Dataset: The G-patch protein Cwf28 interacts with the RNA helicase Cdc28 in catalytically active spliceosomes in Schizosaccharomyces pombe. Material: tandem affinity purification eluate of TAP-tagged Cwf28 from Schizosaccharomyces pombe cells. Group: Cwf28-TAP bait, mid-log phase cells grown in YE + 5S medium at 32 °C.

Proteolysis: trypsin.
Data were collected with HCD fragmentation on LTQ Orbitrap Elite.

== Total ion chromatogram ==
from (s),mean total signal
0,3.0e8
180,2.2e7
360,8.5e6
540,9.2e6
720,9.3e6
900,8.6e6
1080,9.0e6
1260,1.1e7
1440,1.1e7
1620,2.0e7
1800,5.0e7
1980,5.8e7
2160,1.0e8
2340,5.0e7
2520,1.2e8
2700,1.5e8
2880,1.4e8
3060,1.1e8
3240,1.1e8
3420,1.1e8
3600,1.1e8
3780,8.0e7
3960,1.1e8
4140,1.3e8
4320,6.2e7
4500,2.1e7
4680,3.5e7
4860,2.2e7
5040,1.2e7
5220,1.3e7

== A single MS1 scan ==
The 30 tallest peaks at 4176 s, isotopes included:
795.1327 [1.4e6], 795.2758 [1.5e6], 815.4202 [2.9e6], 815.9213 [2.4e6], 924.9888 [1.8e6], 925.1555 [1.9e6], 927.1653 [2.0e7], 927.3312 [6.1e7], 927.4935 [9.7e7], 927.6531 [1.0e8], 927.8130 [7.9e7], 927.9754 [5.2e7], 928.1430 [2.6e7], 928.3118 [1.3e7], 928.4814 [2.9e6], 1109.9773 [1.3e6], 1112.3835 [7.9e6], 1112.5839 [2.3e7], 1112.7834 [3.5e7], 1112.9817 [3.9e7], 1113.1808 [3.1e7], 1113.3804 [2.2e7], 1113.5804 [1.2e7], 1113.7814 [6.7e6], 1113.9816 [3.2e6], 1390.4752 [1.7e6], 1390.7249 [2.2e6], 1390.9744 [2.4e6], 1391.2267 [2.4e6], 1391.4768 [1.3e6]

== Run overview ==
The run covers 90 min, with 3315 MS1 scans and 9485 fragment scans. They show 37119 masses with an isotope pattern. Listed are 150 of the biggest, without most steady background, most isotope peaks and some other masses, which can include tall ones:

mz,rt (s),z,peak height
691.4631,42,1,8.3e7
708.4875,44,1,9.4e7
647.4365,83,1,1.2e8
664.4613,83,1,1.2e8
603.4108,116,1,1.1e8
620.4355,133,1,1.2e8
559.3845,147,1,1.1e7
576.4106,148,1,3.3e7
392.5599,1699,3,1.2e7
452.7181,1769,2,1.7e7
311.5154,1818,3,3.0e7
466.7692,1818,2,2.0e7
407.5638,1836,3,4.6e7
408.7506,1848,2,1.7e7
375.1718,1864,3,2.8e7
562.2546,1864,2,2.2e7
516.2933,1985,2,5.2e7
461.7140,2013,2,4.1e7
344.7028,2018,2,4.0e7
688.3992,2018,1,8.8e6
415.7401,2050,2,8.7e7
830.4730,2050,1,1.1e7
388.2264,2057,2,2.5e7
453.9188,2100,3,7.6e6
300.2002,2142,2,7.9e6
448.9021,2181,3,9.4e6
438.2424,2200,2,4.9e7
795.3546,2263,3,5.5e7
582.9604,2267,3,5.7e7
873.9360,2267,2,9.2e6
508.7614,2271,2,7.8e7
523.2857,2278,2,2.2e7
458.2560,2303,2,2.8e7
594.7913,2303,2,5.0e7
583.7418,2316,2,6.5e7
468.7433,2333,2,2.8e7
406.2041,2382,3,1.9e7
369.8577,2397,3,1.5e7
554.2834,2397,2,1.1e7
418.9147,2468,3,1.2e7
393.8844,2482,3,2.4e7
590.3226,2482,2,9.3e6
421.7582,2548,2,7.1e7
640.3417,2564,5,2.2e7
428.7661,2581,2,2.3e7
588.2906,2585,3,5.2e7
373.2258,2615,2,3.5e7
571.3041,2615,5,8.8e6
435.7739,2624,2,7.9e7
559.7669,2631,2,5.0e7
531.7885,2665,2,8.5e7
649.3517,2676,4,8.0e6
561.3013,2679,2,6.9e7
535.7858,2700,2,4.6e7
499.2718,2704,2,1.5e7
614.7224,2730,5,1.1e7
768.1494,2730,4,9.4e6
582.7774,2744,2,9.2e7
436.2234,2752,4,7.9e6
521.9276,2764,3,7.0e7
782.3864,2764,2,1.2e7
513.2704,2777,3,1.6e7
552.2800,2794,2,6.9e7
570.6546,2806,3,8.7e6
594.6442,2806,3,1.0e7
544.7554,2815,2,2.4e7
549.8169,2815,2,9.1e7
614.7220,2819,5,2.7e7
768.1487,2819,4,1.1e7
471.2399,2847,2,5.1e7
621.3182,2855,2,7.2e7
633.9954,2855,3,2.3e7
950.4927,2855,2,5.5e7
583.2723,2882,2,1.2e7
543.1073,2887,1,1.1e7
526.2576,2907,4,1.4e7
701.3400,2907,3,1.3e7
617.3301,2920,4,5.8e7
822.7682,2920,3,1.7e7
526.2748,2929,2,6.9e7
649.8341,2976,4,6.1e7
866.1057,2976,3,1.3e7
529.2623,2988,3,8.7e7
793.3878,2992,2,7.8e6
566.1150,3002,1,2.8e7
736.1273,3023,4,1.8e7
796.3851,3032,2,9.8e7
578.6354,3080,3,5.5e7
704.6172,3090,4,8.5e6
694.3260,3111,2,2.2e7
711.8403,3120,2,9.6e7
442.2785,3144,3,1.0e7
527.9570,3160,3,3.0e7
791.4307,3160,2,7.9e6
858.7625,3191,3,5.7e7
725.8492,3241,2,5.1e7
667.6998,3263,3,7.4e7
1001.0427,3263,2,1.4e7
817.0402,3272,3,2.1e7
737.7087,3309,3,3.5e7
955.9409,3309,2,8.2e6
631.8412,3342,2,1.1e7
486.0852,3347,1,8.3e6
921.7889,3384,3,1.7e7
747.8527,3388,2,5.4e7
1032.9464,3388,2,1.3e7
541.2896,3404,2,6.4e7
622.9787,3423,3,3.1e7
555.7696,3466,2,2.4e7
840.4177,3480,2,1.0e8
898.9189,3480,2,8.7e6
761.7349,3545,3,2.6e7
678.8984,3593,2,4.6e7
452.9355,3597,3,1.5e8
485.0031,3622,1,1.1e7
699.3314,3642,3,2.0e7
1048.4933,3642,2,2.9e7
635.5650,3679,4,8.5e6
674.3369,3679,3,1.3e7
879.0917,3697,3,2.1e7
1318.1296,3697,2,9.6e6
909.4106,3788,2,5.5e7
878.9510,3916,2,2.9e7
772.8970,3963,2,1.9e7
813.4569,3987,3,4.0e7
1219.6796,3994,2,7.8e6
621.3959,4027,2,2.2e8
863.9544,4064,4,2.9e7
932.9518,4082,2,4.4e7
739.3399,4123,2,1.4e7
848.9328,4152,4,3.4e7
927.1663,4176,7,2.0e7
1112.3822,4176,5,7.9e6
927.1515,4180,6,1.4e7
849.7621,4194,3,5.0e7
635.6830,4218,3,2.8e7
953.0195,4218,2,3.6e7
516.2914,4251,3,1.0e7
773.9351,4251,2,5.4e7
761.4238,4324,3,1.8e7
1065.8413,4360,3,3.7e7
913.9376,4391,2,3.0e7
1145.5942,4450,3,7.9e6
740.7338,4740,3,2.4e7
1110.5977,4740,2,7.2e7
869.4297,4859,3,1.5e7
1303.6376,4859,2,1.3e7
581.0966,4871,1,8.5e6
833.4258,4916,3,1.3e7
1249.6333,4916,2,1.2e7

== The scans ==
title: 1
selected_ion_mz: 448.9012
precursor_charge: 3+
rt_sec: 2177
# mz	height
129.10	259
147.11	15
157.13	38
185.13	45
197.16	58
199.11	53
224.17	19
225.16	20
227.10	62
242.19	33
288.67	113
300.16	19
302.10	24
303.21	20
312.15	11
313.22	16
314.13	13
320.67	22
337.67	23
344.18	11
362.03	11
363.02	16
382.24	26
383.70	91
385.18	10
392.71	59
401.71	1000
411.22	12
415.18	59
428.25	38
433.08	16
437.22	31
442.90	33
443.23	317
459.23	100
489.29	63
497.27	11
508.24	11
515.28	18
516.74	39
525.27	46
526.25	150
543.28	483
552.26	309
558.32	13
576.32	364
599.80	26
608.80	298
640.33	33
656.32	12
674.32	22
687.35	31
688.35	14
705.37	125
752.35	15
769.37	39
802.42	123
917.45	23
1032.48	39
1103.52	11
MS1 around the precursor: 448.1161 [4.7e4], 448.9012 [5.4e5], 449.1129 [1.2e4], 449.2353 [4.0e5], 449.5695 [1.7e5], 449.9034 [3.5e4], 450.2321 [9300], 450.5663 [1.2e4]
Matched peaks: 147.11 (y1 +K); 303.21 (y2 +R); 489.29 (y3 +W); 576.32 (y4 +S); 288.67 (y4(2+)); 705.37 (y5 +E); 802.42 (y6 +P); 401.71 (y6(2+)); 917.45 (y7 +D); 459.23 (y7(2+)); 1032.48 (y8 +D); 516.74 (y8(2+)); 1103.52 (y9 +A); 552.26 (y9(2+)); 608.80 (y10(2+) +L); 242.19 (b2 +KL); 313.22 (b3 +A); 428.25 (b4 +D); 543.28 (b5 +D); 640.33 (b6 +P); 320.67 (b6(2+)); 769.37 (b7 +E); 599.80 (b10(2+) +SWR); 129.10 (y1-18); 558.32 (y4-18); 687.35 (y5-18); 344.18 (y5-18(2+)); 392.71 (y6-18(2+)); 224.17 (b2-18); 225.16 (b2-17); 411.22 (b4-17); 525.27 (b5-18); 526.25 (b5-17); 312.15 (b6-17(2+)); 752.35 (b7-17); 515.28 (a5); 442.90 (prec-18(3+)); 443.23 (prec-17(3+)); 157.13 (int. LA-28); 185.13 (int. LA); 199.11 (int. PE-28); 227.10 (int. PE); 300.16 (int. LAD); 302.10 (int. ADD); 314.13 (int. PES); 415.18 (int. LADD); 656.32 (int. PESWR)
Ranked matches: {"KLADDPESWRK": "confident"}
Protein: Pre-mRNA-splicing factor ATP-dependent RNA helicase-like protein cdc28 (cdc28, Q10752)

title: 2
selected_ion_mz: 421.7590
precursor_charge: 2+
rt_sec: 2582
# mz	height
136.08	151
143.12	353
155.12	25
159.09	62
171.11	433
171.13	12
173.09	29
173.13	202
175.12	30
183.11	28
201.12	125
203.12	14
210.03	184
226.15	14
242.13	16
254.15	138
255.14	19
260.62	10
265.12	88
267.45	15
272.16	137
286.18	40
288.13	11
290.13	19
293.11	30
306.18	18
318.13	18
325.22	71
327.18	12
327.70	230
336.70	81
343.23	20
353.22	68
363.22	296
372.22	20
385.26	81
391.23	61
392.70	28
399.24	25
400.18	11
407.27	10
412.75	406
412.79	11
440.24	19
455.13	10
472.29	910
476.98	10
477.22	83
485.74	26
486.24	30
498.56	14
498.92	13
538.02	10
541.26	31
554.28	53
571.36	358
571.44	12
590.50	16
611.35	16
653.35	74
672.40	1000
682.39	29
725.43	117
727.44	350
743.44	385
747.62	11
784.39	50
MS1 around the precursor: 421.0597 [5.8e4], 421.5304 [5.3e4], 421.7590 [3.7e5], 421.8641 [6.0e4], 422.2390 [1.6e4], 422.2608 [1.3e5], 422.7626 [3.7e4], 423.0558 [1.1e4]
Matched peaks: 175.12 (y1 +R); 385.26 (y3 +LP); 472.29 (y4 +S); 286.18 (y5(2+) +V); 672.40 (y6 +T); 336.70 (y6(2+)); 743.44 (y7 +A); 372.22 (y7(2+)); 171.11 (b2 +VA); 272.16 (b3 +T); 255.14 (y2-17); 327.70 (y6-18(2+)); 725.43 (y7-18); 363.22 (y7-18(2+)); 254.15 (b3-18); 353.22 (b4-18); 143.12 (a2); 412.75 (prec-18(2+)); 173.09 (int. AT); 173.13 (int. TV-28); 183.11 (int. TV-18); 201.12 (int. TV)
Ranked matches: {"VATVSLPR": "confident"}
Protein: Trypsin (P00761, Sus scrofa), a common contaminant

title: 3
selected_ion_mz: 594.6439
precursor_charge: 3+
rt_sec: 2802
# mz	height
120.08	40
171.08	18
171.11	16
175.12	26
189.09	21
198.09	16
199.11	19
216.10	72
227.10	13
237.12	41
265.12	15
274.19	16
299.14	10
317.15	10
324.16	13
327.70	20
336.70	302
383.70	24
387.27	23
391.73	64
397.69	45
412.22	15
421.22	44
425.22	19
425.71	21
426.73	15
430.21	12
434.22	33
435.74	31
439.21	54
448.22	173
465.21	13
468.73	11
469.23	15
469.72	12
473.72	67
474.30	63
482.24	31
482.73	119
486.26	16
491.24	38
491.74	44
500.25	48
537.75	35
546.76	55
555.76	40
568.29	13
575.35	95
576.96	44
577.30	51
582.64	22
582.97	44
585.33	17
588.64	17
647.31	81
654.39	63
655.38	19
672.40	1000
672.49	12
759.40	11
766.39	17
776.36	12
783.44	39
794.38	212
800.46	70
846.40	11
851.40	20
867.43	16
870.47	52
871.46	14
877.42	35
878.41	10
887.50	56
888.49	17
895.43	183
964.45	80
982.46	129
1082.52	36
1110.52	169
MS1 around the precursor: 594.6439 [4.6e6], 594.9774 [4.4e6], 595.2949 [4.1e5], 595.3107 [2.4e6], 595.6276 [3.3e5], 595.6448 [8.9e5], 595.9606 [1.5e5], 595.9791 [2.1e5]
Matched peaks: 175.12 (y1 +R); 274.19 (y2 +V); 387.27 (y3 +L); 474.30 (y4 +S); 575.35 (y5 +T); 672.40 (y6 +P); 336.70 (y6(2+)); 800.46 (y7 +Q); 887.50 (y8 +S); 759.40 (y13(2+)); 265.12 (b2 +TY); 421.22 (b3 +R); 647.31 (b5 +PE); 324.16 (b5(2+)); 794.38 (b6 +F); 397.69 (b6(2+)); 895.43 (b7 +T); 448.22 (b7(2+)); 982.46 (b8 +S); 491.74 (b8(2+)); 1110.52 (b9 +Q); 555.76 (b9(2+)); 654.39 (y6-18); 655.38 (y6-17); 327.70 (y6-18(2+)); 783.44 (y7-17); 391.73 (y7-18(2+)); 870.47 (y8-17); 435.74 (y8-17(2+)); 486.26 (y9-17(2+)); 877.42 (b7-18); 878.41 (b7-17); 439.21 (b7-18(2+)); 964.45 (b8-18); 482.73 (b8-18(2+)); 546.76 (b9-18(2+)); 237.12 (a2); 766.39 (a6); 867.43 (a7); 1082.52 (a9); 588.64 (prec-18(3+)); 171.08 (int. TS-18); 171.11 (int. PT-28); 189.09 (int. TS); 198.09 (int. SQ-18); 199.11 (int. PT); 216.10 (int. SQ); 227.10 (int. PE); 299.14 (int. TSQ-18); 317.15 (int. TSQ); 120.08 (immonium F)
Ranked matches: {"TYRPEFTSQPTSLVR": "confident"}
Protein: Elongator complex protein 3 (elp3, O14023)

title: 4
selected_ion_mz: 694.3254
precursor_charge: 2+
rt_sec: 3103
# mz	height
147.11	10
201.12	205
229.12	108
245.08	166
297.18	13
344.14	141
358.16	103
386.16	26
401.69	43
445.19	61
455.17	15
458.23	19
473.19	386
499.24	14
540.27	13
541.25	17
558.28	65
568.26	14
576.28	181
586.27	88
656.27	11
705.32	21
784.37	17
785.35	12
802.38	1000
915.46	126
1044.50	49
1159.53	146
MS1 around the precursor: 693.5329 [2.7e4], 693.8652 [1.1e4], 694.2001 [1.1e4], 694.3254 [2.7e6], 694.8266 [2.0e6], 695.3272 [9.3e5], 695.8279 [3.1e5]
Matched peaks: 147.11 (y1 +K); 576.28 (y5); 705.32 (y6 +E); 802.38 (y7 +P); 401.69 (y7(2+)); 915.46 (y8 +L); 458.23 (y8(2+)); 1044.50 (y9 +E); 1159.53 (y10 +D); 229.12 (b2 +DI); 344.14 (b3 +D); 473.19 (b4 +E); 586.27 (b5 +L); 784.37 (y7-18); 785.35 (y7-17); 455.17 (b4-18); 568.26 (b5-18); 201.12 (a2); 445.19 (a4); 558.28 (a5); 245.08 (int. DE); 358.16 (int. IDE); 656.27 (int. PEPSNM)
Ranked matches: {"DIDELPEPSNMK": "confident"}
Protein: Pre-mRNA-splicing factor cwf28 (cwf28, O43031)

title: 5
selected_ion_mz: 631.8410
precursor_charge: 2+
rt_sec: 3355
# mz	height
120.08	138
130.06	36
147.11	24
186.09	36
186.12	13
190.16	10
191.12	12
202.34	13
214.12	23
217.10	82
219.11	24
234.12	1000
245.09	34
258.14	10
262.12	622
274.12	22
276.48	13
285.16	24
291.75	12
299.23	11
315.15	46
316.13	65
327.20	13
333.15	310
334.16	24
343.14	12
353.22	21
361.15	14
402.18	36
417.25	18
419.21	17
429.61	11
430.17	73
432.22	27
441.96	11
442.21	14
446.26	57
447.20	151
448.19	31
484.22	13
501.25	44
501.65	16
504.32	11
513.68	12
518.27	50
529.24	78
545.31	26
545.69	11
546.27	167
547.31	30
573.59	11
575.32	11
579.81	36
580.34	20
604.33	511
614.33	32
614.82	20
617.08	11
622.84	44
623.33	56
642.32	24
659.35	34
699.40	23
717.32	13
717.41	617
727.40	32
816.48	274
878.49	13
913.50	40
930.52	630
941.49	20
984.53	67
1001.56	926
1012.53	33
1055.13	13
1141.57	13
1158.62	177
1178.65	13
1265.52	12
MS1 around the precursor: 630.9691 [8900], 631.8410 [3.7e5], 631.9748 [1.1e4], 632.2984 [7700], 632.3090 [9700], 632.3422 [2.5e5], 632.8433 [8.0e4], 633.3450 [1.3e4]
Matched peaks: 147.11 (y1 +K); 446.26 (y4 +IGE); 547.31 (y5 +T); 604.33 (y6 +G); 717.41 (y7 +I); 816.48 (y8 +V); 930.52 (y9 +N); 1001.56 (y10 +A); 262.12 (b2 +NF); 333.15 (b3 +A); 447.20 (b4 +N); 546.27 (b5 +V); 659.35 (b6 +I); 258.14 (y2-18); 699.40 (y7-18); 913.50 (y9-17); 984.53 (y10-17); 245.09 (b2-17); 315.15 (b3-18); 316.13 (b3-17); 430.17 (b4-17); 529.24 (b5-17); 642.32 (b6-17); 234.12 (a2); 518.27 (a5); 622.84 (prec-18(2+)); 623.33 (prec-17(2+)); 186.09 (int. AN); 186.12 (int. NV-28); 191.12 (int. FA-28); 214.12 (int. NV); 219.11 (int. FA); 285.16 (int. ANV); 327.20 (int. NVI); 432.22 (int. FANV); 120.08 (immonium F)
Ranked matches: {"NFANVIGTIGEK": "confident"}
Protein: Elongator complex protein 1 (elp1, O59704)

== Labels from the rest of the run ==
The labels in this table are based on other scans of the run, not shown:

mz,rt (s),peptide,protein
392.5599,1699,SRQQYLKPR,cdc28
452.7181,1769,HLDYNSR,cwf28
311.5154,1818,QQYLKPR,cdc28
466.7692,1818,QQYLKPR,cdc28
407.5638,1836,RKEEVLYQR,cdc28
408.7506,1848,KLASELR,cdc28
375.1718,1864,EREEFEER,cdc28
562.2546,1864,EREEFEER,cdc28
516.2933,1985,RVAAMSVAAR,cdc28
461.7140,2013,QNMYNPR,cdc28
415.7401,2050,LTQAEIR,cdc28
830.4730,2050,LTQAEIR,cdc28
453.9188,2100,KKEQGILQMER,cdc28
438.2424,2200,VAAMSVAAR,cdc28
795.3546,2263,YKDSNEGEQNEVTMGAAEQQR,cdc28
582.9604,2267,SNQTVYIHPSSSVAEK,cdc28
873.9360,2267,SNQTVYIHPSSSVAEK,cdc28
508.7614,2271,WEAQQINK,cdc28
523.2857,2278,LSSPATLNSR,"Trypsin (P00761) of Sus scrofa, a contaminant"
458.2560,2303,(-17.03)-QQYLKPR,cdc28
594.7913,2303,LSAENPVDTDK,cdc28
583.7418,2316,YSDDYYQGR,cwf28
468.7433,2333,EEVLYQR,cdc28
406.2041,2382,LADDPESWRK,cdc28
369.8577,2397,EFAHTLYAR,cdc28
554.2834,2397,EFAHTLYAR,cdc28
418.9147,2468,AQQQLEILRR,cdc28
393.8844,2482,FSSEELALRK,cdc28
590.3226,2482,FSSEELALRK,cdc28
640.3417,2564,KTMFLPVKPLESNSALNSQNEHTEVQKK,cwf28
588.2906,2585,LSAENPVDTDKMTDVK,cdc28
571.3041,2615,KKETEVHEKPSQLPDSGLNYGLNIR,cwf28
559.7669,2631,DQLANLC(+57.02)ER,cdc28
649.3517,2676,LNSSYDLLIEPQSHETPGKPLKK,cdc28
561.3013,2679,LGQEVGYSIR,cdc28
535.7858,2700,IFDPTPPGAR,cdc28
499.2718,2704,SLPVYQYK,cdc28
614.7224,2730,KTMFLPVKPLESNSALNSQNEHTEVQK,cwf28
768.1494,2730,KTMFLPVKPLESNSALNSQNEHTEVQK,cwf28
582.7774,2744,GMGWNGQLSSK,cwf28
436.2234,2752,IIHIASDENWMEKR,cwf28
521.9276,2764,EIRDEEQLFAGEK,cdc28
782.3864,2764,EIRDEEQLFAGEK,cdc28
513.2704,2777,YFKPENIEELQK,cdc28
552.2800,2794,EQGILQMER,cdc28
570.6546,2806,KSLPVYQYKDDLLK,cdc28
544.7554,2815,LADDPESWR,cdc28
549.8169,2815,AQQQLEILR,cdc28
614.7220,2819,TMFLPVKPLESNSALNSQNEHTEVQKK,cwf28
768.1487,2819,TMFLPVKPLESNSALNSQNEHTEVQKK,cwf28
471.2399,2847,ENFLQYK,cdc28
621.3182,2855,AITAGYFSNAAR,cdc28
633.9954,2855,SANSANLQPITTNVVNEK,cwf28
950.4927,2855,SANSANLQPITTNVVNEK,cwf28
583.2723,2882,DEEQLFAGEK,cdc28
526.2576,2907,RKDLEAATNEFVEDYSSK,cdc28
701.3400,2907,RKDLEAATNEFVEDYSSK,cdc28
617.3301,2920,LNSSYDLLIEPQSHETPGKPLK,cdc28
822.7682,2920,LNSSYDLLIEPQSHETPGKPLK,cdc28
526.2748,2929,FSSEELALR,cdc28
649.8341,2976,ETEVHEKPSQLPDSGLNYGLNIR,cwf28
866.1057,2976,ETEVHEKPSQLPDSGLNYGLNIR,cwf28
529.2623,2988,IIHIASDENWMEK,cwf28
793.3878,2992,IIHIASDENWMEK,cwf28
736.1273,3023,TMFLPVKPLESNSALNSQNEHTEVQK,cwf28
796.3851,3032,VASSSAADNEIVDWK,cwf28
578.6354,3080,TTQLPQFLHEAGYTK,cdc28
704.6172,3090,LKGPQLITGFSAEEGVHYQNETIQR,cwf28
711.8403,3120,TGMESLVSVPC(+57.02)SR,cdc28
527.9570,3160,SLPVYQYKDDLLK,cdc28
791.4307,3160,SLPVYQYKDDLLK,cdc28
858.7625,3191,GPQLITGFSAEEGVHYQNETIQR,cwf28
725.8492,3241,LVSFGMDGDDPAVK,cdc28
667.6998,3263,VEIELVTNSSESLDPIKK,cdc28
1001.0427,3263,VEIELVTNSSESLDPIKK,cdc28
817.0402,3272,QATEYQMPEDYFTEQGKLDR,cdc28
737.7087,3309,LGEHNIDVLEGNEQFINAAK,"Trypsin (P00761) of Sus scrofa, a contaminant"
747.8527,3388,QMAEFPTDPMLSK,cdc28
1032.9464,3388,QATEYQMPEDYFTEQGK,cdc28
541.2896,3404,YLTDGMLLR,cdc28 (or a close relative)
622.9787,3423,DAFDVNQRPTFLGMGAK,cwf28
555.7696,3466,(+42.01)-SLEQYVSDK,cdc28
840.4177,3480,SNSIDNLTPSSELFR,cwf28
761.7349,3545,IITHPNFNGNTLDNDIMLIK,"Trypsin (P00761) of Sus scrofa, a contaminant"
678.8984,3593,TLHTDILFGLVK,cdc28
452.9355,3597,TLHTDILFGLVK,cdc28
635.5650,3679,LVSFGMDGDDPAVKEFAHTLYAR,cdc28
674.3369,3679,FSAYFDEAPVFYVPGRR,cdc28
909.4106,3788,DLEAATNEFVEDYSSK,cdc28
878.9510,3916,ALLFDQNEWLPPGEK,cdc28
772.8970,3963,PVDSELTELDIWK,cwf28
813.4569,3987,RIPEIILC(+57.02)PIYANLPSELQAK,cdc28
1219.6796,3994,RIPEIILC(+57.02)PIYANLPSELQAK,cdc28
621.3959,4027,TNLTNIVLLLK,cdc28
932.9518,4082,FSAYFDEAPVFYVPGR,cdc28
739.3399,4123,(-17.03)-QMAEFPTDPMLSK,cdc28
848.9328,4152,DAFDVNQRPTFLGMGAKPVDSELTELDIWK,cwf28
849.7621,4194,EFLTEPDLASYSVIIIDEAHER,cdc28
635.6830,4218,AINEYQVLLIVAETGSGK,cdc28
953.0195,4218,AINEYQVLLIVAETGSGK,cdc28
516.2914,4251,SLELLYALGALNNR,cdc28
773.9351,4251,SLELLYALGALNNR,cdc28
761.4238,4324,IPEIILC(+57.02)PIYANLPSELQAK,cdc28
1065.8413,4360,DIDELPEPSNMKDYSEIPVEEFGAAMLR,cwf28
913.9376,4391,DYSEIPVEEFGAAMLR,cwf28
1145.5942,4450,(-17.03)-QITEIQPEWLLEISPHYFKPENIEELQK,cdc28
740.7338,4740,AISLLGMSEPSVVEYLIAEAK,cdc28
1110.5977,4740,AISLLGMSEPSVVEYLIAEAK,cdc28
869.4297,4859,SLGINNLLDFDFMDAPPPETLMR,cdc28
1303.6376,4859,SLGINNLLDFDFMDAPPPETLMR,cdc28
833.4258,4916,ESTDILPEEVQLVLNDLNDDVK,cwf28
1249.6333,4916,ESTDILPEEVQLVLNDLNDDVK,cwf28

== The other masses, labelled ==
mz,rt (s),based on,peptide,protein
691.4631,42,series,"likely a PEG-type polymer or detergent, in a series with steps of C2H4O",-
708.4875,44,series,"likely a PEG-type polymer or detergent, in a series with steps of C2H4O",-
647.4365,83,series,"likely a PEG-type polymer or detergent, in a series with steps of C2H4O",-
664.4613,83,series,"likely a PEG-type polymer or detergent, in a series with steps of C2H4O",-
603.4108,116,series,"likely a PEG-type polymer or detergent, in a series with steps of C2H4O",-
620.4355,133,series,"likely a PEG-type polymer or detergent, in a series with steps of C2H4O",-
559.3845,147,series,"likely a PEG-type polymer or detergent, in a series with steps of C2H4O",-
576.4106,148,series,"likely a PEG-type polymer or detergent, in a series with steps of C2H4O",-
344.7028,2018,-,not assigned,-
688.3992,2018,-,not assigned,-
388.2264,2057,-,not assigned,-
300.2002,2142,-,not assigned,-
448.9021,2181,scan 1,KLADDPESWRK,cdc28
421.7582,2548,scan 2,VATVSLPR,"Trypsin (P00761) of Sus scrofa, a contaminant"
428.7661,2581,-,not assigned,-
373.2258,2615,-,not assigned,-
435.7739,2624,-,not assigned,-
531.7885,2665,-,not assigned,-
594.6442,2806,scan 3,TYRPEFTSQPTSLVR,elp3
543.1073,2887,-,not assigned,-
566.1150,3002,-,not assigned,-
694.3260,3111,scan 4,DIDELPEPSNMK,cwf28
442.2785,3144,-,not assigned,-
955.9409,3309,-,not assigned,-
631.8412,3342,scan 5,NFANVIGTIGEK,elp1
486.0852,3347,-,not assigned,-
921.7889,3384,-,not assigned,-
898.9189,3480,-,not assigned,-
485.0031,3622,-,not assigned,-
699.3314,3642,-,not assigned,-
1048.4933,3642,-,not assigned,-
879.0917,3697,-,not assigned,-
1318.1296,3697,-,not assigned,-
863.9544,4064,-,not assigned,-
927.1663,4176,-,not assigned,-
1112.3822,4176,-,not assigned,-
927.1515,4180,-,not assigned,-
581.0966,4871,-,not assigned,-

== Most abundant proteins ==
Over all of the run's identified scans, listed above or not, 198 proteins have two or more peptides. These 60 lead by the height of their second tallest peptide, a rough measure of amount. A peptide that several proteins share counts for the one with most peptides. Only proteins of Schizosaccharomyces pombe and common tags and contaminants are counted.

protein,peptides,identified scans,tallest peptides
"Pre-mRNA-splicing factor ATP-dependent RNA helicase-like protein cdc28 (cdc28, Q10752)",157,869,2.2e8 1.5e8 9.6e7
"Pre-mRNA-splicing factor cwf28 (cwf28, O43031)",81,493,1.0e8 9.8e7 9.2e7
"Trypsin (P00761, Sus scrofa), a common contaminant",19,65,7.1e7 3.5e7 2.6e7
"Elongator complex protein 1 (elp1, O59704)",92,251,1.1e7 7.5e6 7.2e6
"Elongator complex protein 3 (elp3, O14023)",52,161,1.0e7 6.9e6 6.5e6
"Large ribosomal subunit protein eL13 (rpl13, O74175)",13,40,5.2e6 5.1e6 3.2e6
"Small ribosomal subunit protein uS15 (rps13, P28189)",11,23,4.6e6 4.2e6 2.1e6
"Small ribosomal subunit protein eS25A (rps2502, P79009) (or a close relative)",6,14,4.2e6 3.4e6 2.0e6
"Small ribosomal subunit protein eS19A (rps1901, P58234)",6,11,3.7e6 3.1e6 2.5e6
"Large ribosomal subunit protein uL29 (rpl35, O74904)",6,11,3.0e6 2.9e6 8.4e5
"Large ribosomal subunit protein eL39 (rpl39, P05767)",3,10,3.9e6 2.9e6 6.2e4
"Elongation factor 1-alpha-A (tef101, P0CT53) (or a close relative)",20,46,4.4e6 2.7e6 2.3e6
"Large ribosomal subunit protein eL37B (rpl3702, P05733)",6,10,3.4e6 2.7e6 2.6e6
"Probable heat shock protein ssa2 (ssa2, O59855)",45,108,3.3e6 2.6e6 2.6e6
"Small ribosomal subunit protein eS17A (rps1701, O42984)",4,8,2.9e6 2.4e6 4.1e5
"Glyceraldehyde-3-phosphate dehydrogenase 1 (tdh1, P78958)",20,41,2.6e6 2.2e6 2.1e6
"Pre-mRNA-processing factor 19 (prp19, O14011)",19,42,4.3e6 2.0e6 1.4e6
"Small ribosomal subunit protein eS10B (rps1002, O13614)",13,31,3.9e6 2.0e6 1.9e6
"Small ribosomal subunit protein uS19A (rps1501, O94715)",7,23,2.8e6 2.0e6 1.5e6
"Small ribosomal subunit protein eS17B (rps1702, Q9P7J6)",10,17,3.3e6 2.0e6 1.5e6
"Keratin, type I cytoskeletal 9 (KRT9, P35527, Homo sapiens), a common contaminant",22,45,2.0e6 1.9e6 1.3e6
"Small ribosomal subunit protein uS7A (rps5, O14277)",15,23,1.9e6 1.8e6 1.8e6
"Small ribosomal subunit protein uS14 (rps29, O74329)",4,11,2.3e6 1.8e6 1.5e6
"Small nuclear ribonucleoprotein Sm D2 (smd2, O14036)",3,4,2.2e6 1.8e6 1.2e5
"Keratin, type II cytoskeletal 1 (KRT1, P04264, Homo sapiens), a common contaminant",33,59,1.9e6 1.7e6 1.6e6
"Small ribosomal subunit protein uS17A (rps1101, P0CT73)",12,23,2.6e6 1.7e6 1.4e6
"Small ribosomal subunit protein uS12A (rps23, P0CT75)",8,17,2.0e6 1.6e6 1.1e6
"Small ribosomal subunit protein eS10A (rps1001, O14112)",6,11,1.8e6 1.6e6 5.4e5
"Large ribosomal subunit protein eL31 (rpl31, Q9URX6)",9,13,2.8e6 1.5e6 1.4e6
"Small ribosomal subunit protein uS19B (rps1502, Q9UTQ6)",3,8,2.7e6 1.5e6 2.6e5
"Small ribosomal subunit protein uS13A (rps1801, P0CT66)",12,15,1.6e6 1.4e6 1.1e6
"Large ribosomal subunit protein uL15A (rpl2802, P36585)",10,15,1.5e6 1.4e6 1.2e6
"Small ribosomal subunit protein eS1A (rps101, Q09781)",19,27,1.4e6 1.3e6 1.1e6
"Large ribosomal subunit protein eL36A (rpl3601, Q92365) (or a close relative)",8,13,1.6e6 1.3e6 1.0e6
"Elongator complex protein 2 (elp2, O94533)",38,75,1.4e6 1.2e6 1.1e6
"Large ribosomal subunit protein uL22A (rpl1701, O14339)",12,19,1.4e6 1.2e6 1.1e6
"Small ribosomal subunit protein uS4A (rps901, Q09757)",15,23,1.2e6 1.1e6 7.3e5
"Pre-mRNA-processing factor 17 (prp17, O43071)",30,49,1.2e6 1.0e6 8.3e5
"Glutathione S-transferase class-mu 26 kDa isozyme (P08515, Schistosoma japonicum)",15,32,1.7e6 1.0e6 6.5e5
"Large ribosomal subunit protein eL20A (rpl2001, P0CT68)",13,22,1.1e6 1.0e6 8.0e5
"Large ribosomal subunit protein uL2C (rpl803, P0CT72)",10,19,1.2e6 1.0e6 5.5e5
"Large ribosomal subunit protein uL24 (rpl26, P78946)",9,17,1.0e6 1.0e6 6.5e5
"Pre-mRNA-splicing factor cwf15 (cwf15, P78794)",14,20,1.0e6 9.8e5 9.0e5
"Pre-mRNA-splicing factor sap61 (sap61, O59706)",21,29,9.7e5 9.7e5 8.3e5
"Pre-mRNA-splicing factor cdc5 (cdc5, P39964)",46,63,1.0e6 9.3e5 9.2e5
"Small ribosomal subunit protein eS1B (rps102, O94438)",8,12,1.6e6 9.3e5 8.9e5
"Pre-mRNA-splicing factor brr2 (brr2, Q9UT24)",96,148,9.6e5 9.2e5 6.7e5
"Large ribosomal subunit protein eL8 (rpl8, O13672)",13,18,1.4e6 9.2e5 8.5e5
"Pre-mRNA-splicing factor prp5 (prp5, O13615)",29,44,1.0e6 9.0e5 8.9e5
"Pre-mRNA-processing protein 45 (prp45, Q09882)",23,37,1.1e6 9.0e5 8.8e5
"Peptidylprolyl isomerase cyp7 (cyp7, O42941)",20,31,1.0e6 9.0e5 8.8e5
"Large ribosomal subunit protein eL32B (rpl3201, O42935)",10,14,1.0e6 9.0e5 7.2e5
"Pre-mRNA-splicing factor cwf5 (cwf5, O59800)",21,36,1.1e6 8.9e5 8.5e5
"Pre-mRNA-splicing factor cwf10 (cwf10, O94316)",51,88,1.0e6 8.7e5 8.1e5
"Large ribosomal subunit protein eL14 (rpl14, O94238)",6,8,9.4e5 8.7e5 6.4e5
"Large ribosomal subunit protein eL28 (rpl44, O14069)",9,13,1.2e6 8.6e5 6.5e5
"Small ribosomal subunit protein eS6B (rps602, Q9C0Z7)",10,19,1.1e6 8.4e5 5.6e5
"Pre-mRNA-splicing factor cwf4 (cwf4, P87312)",41,70,8.3e5 8.2e5 8.1e5
"Pre-mRNA-splicing factor sap114 (sap114, O13900)",20,36,9.3e5 8.1e5 6.9e5
"Large ribosomal subunit protein uL4B (rpl401, Q9P784)",18,24,9.4e5 8.0e5 7.6e5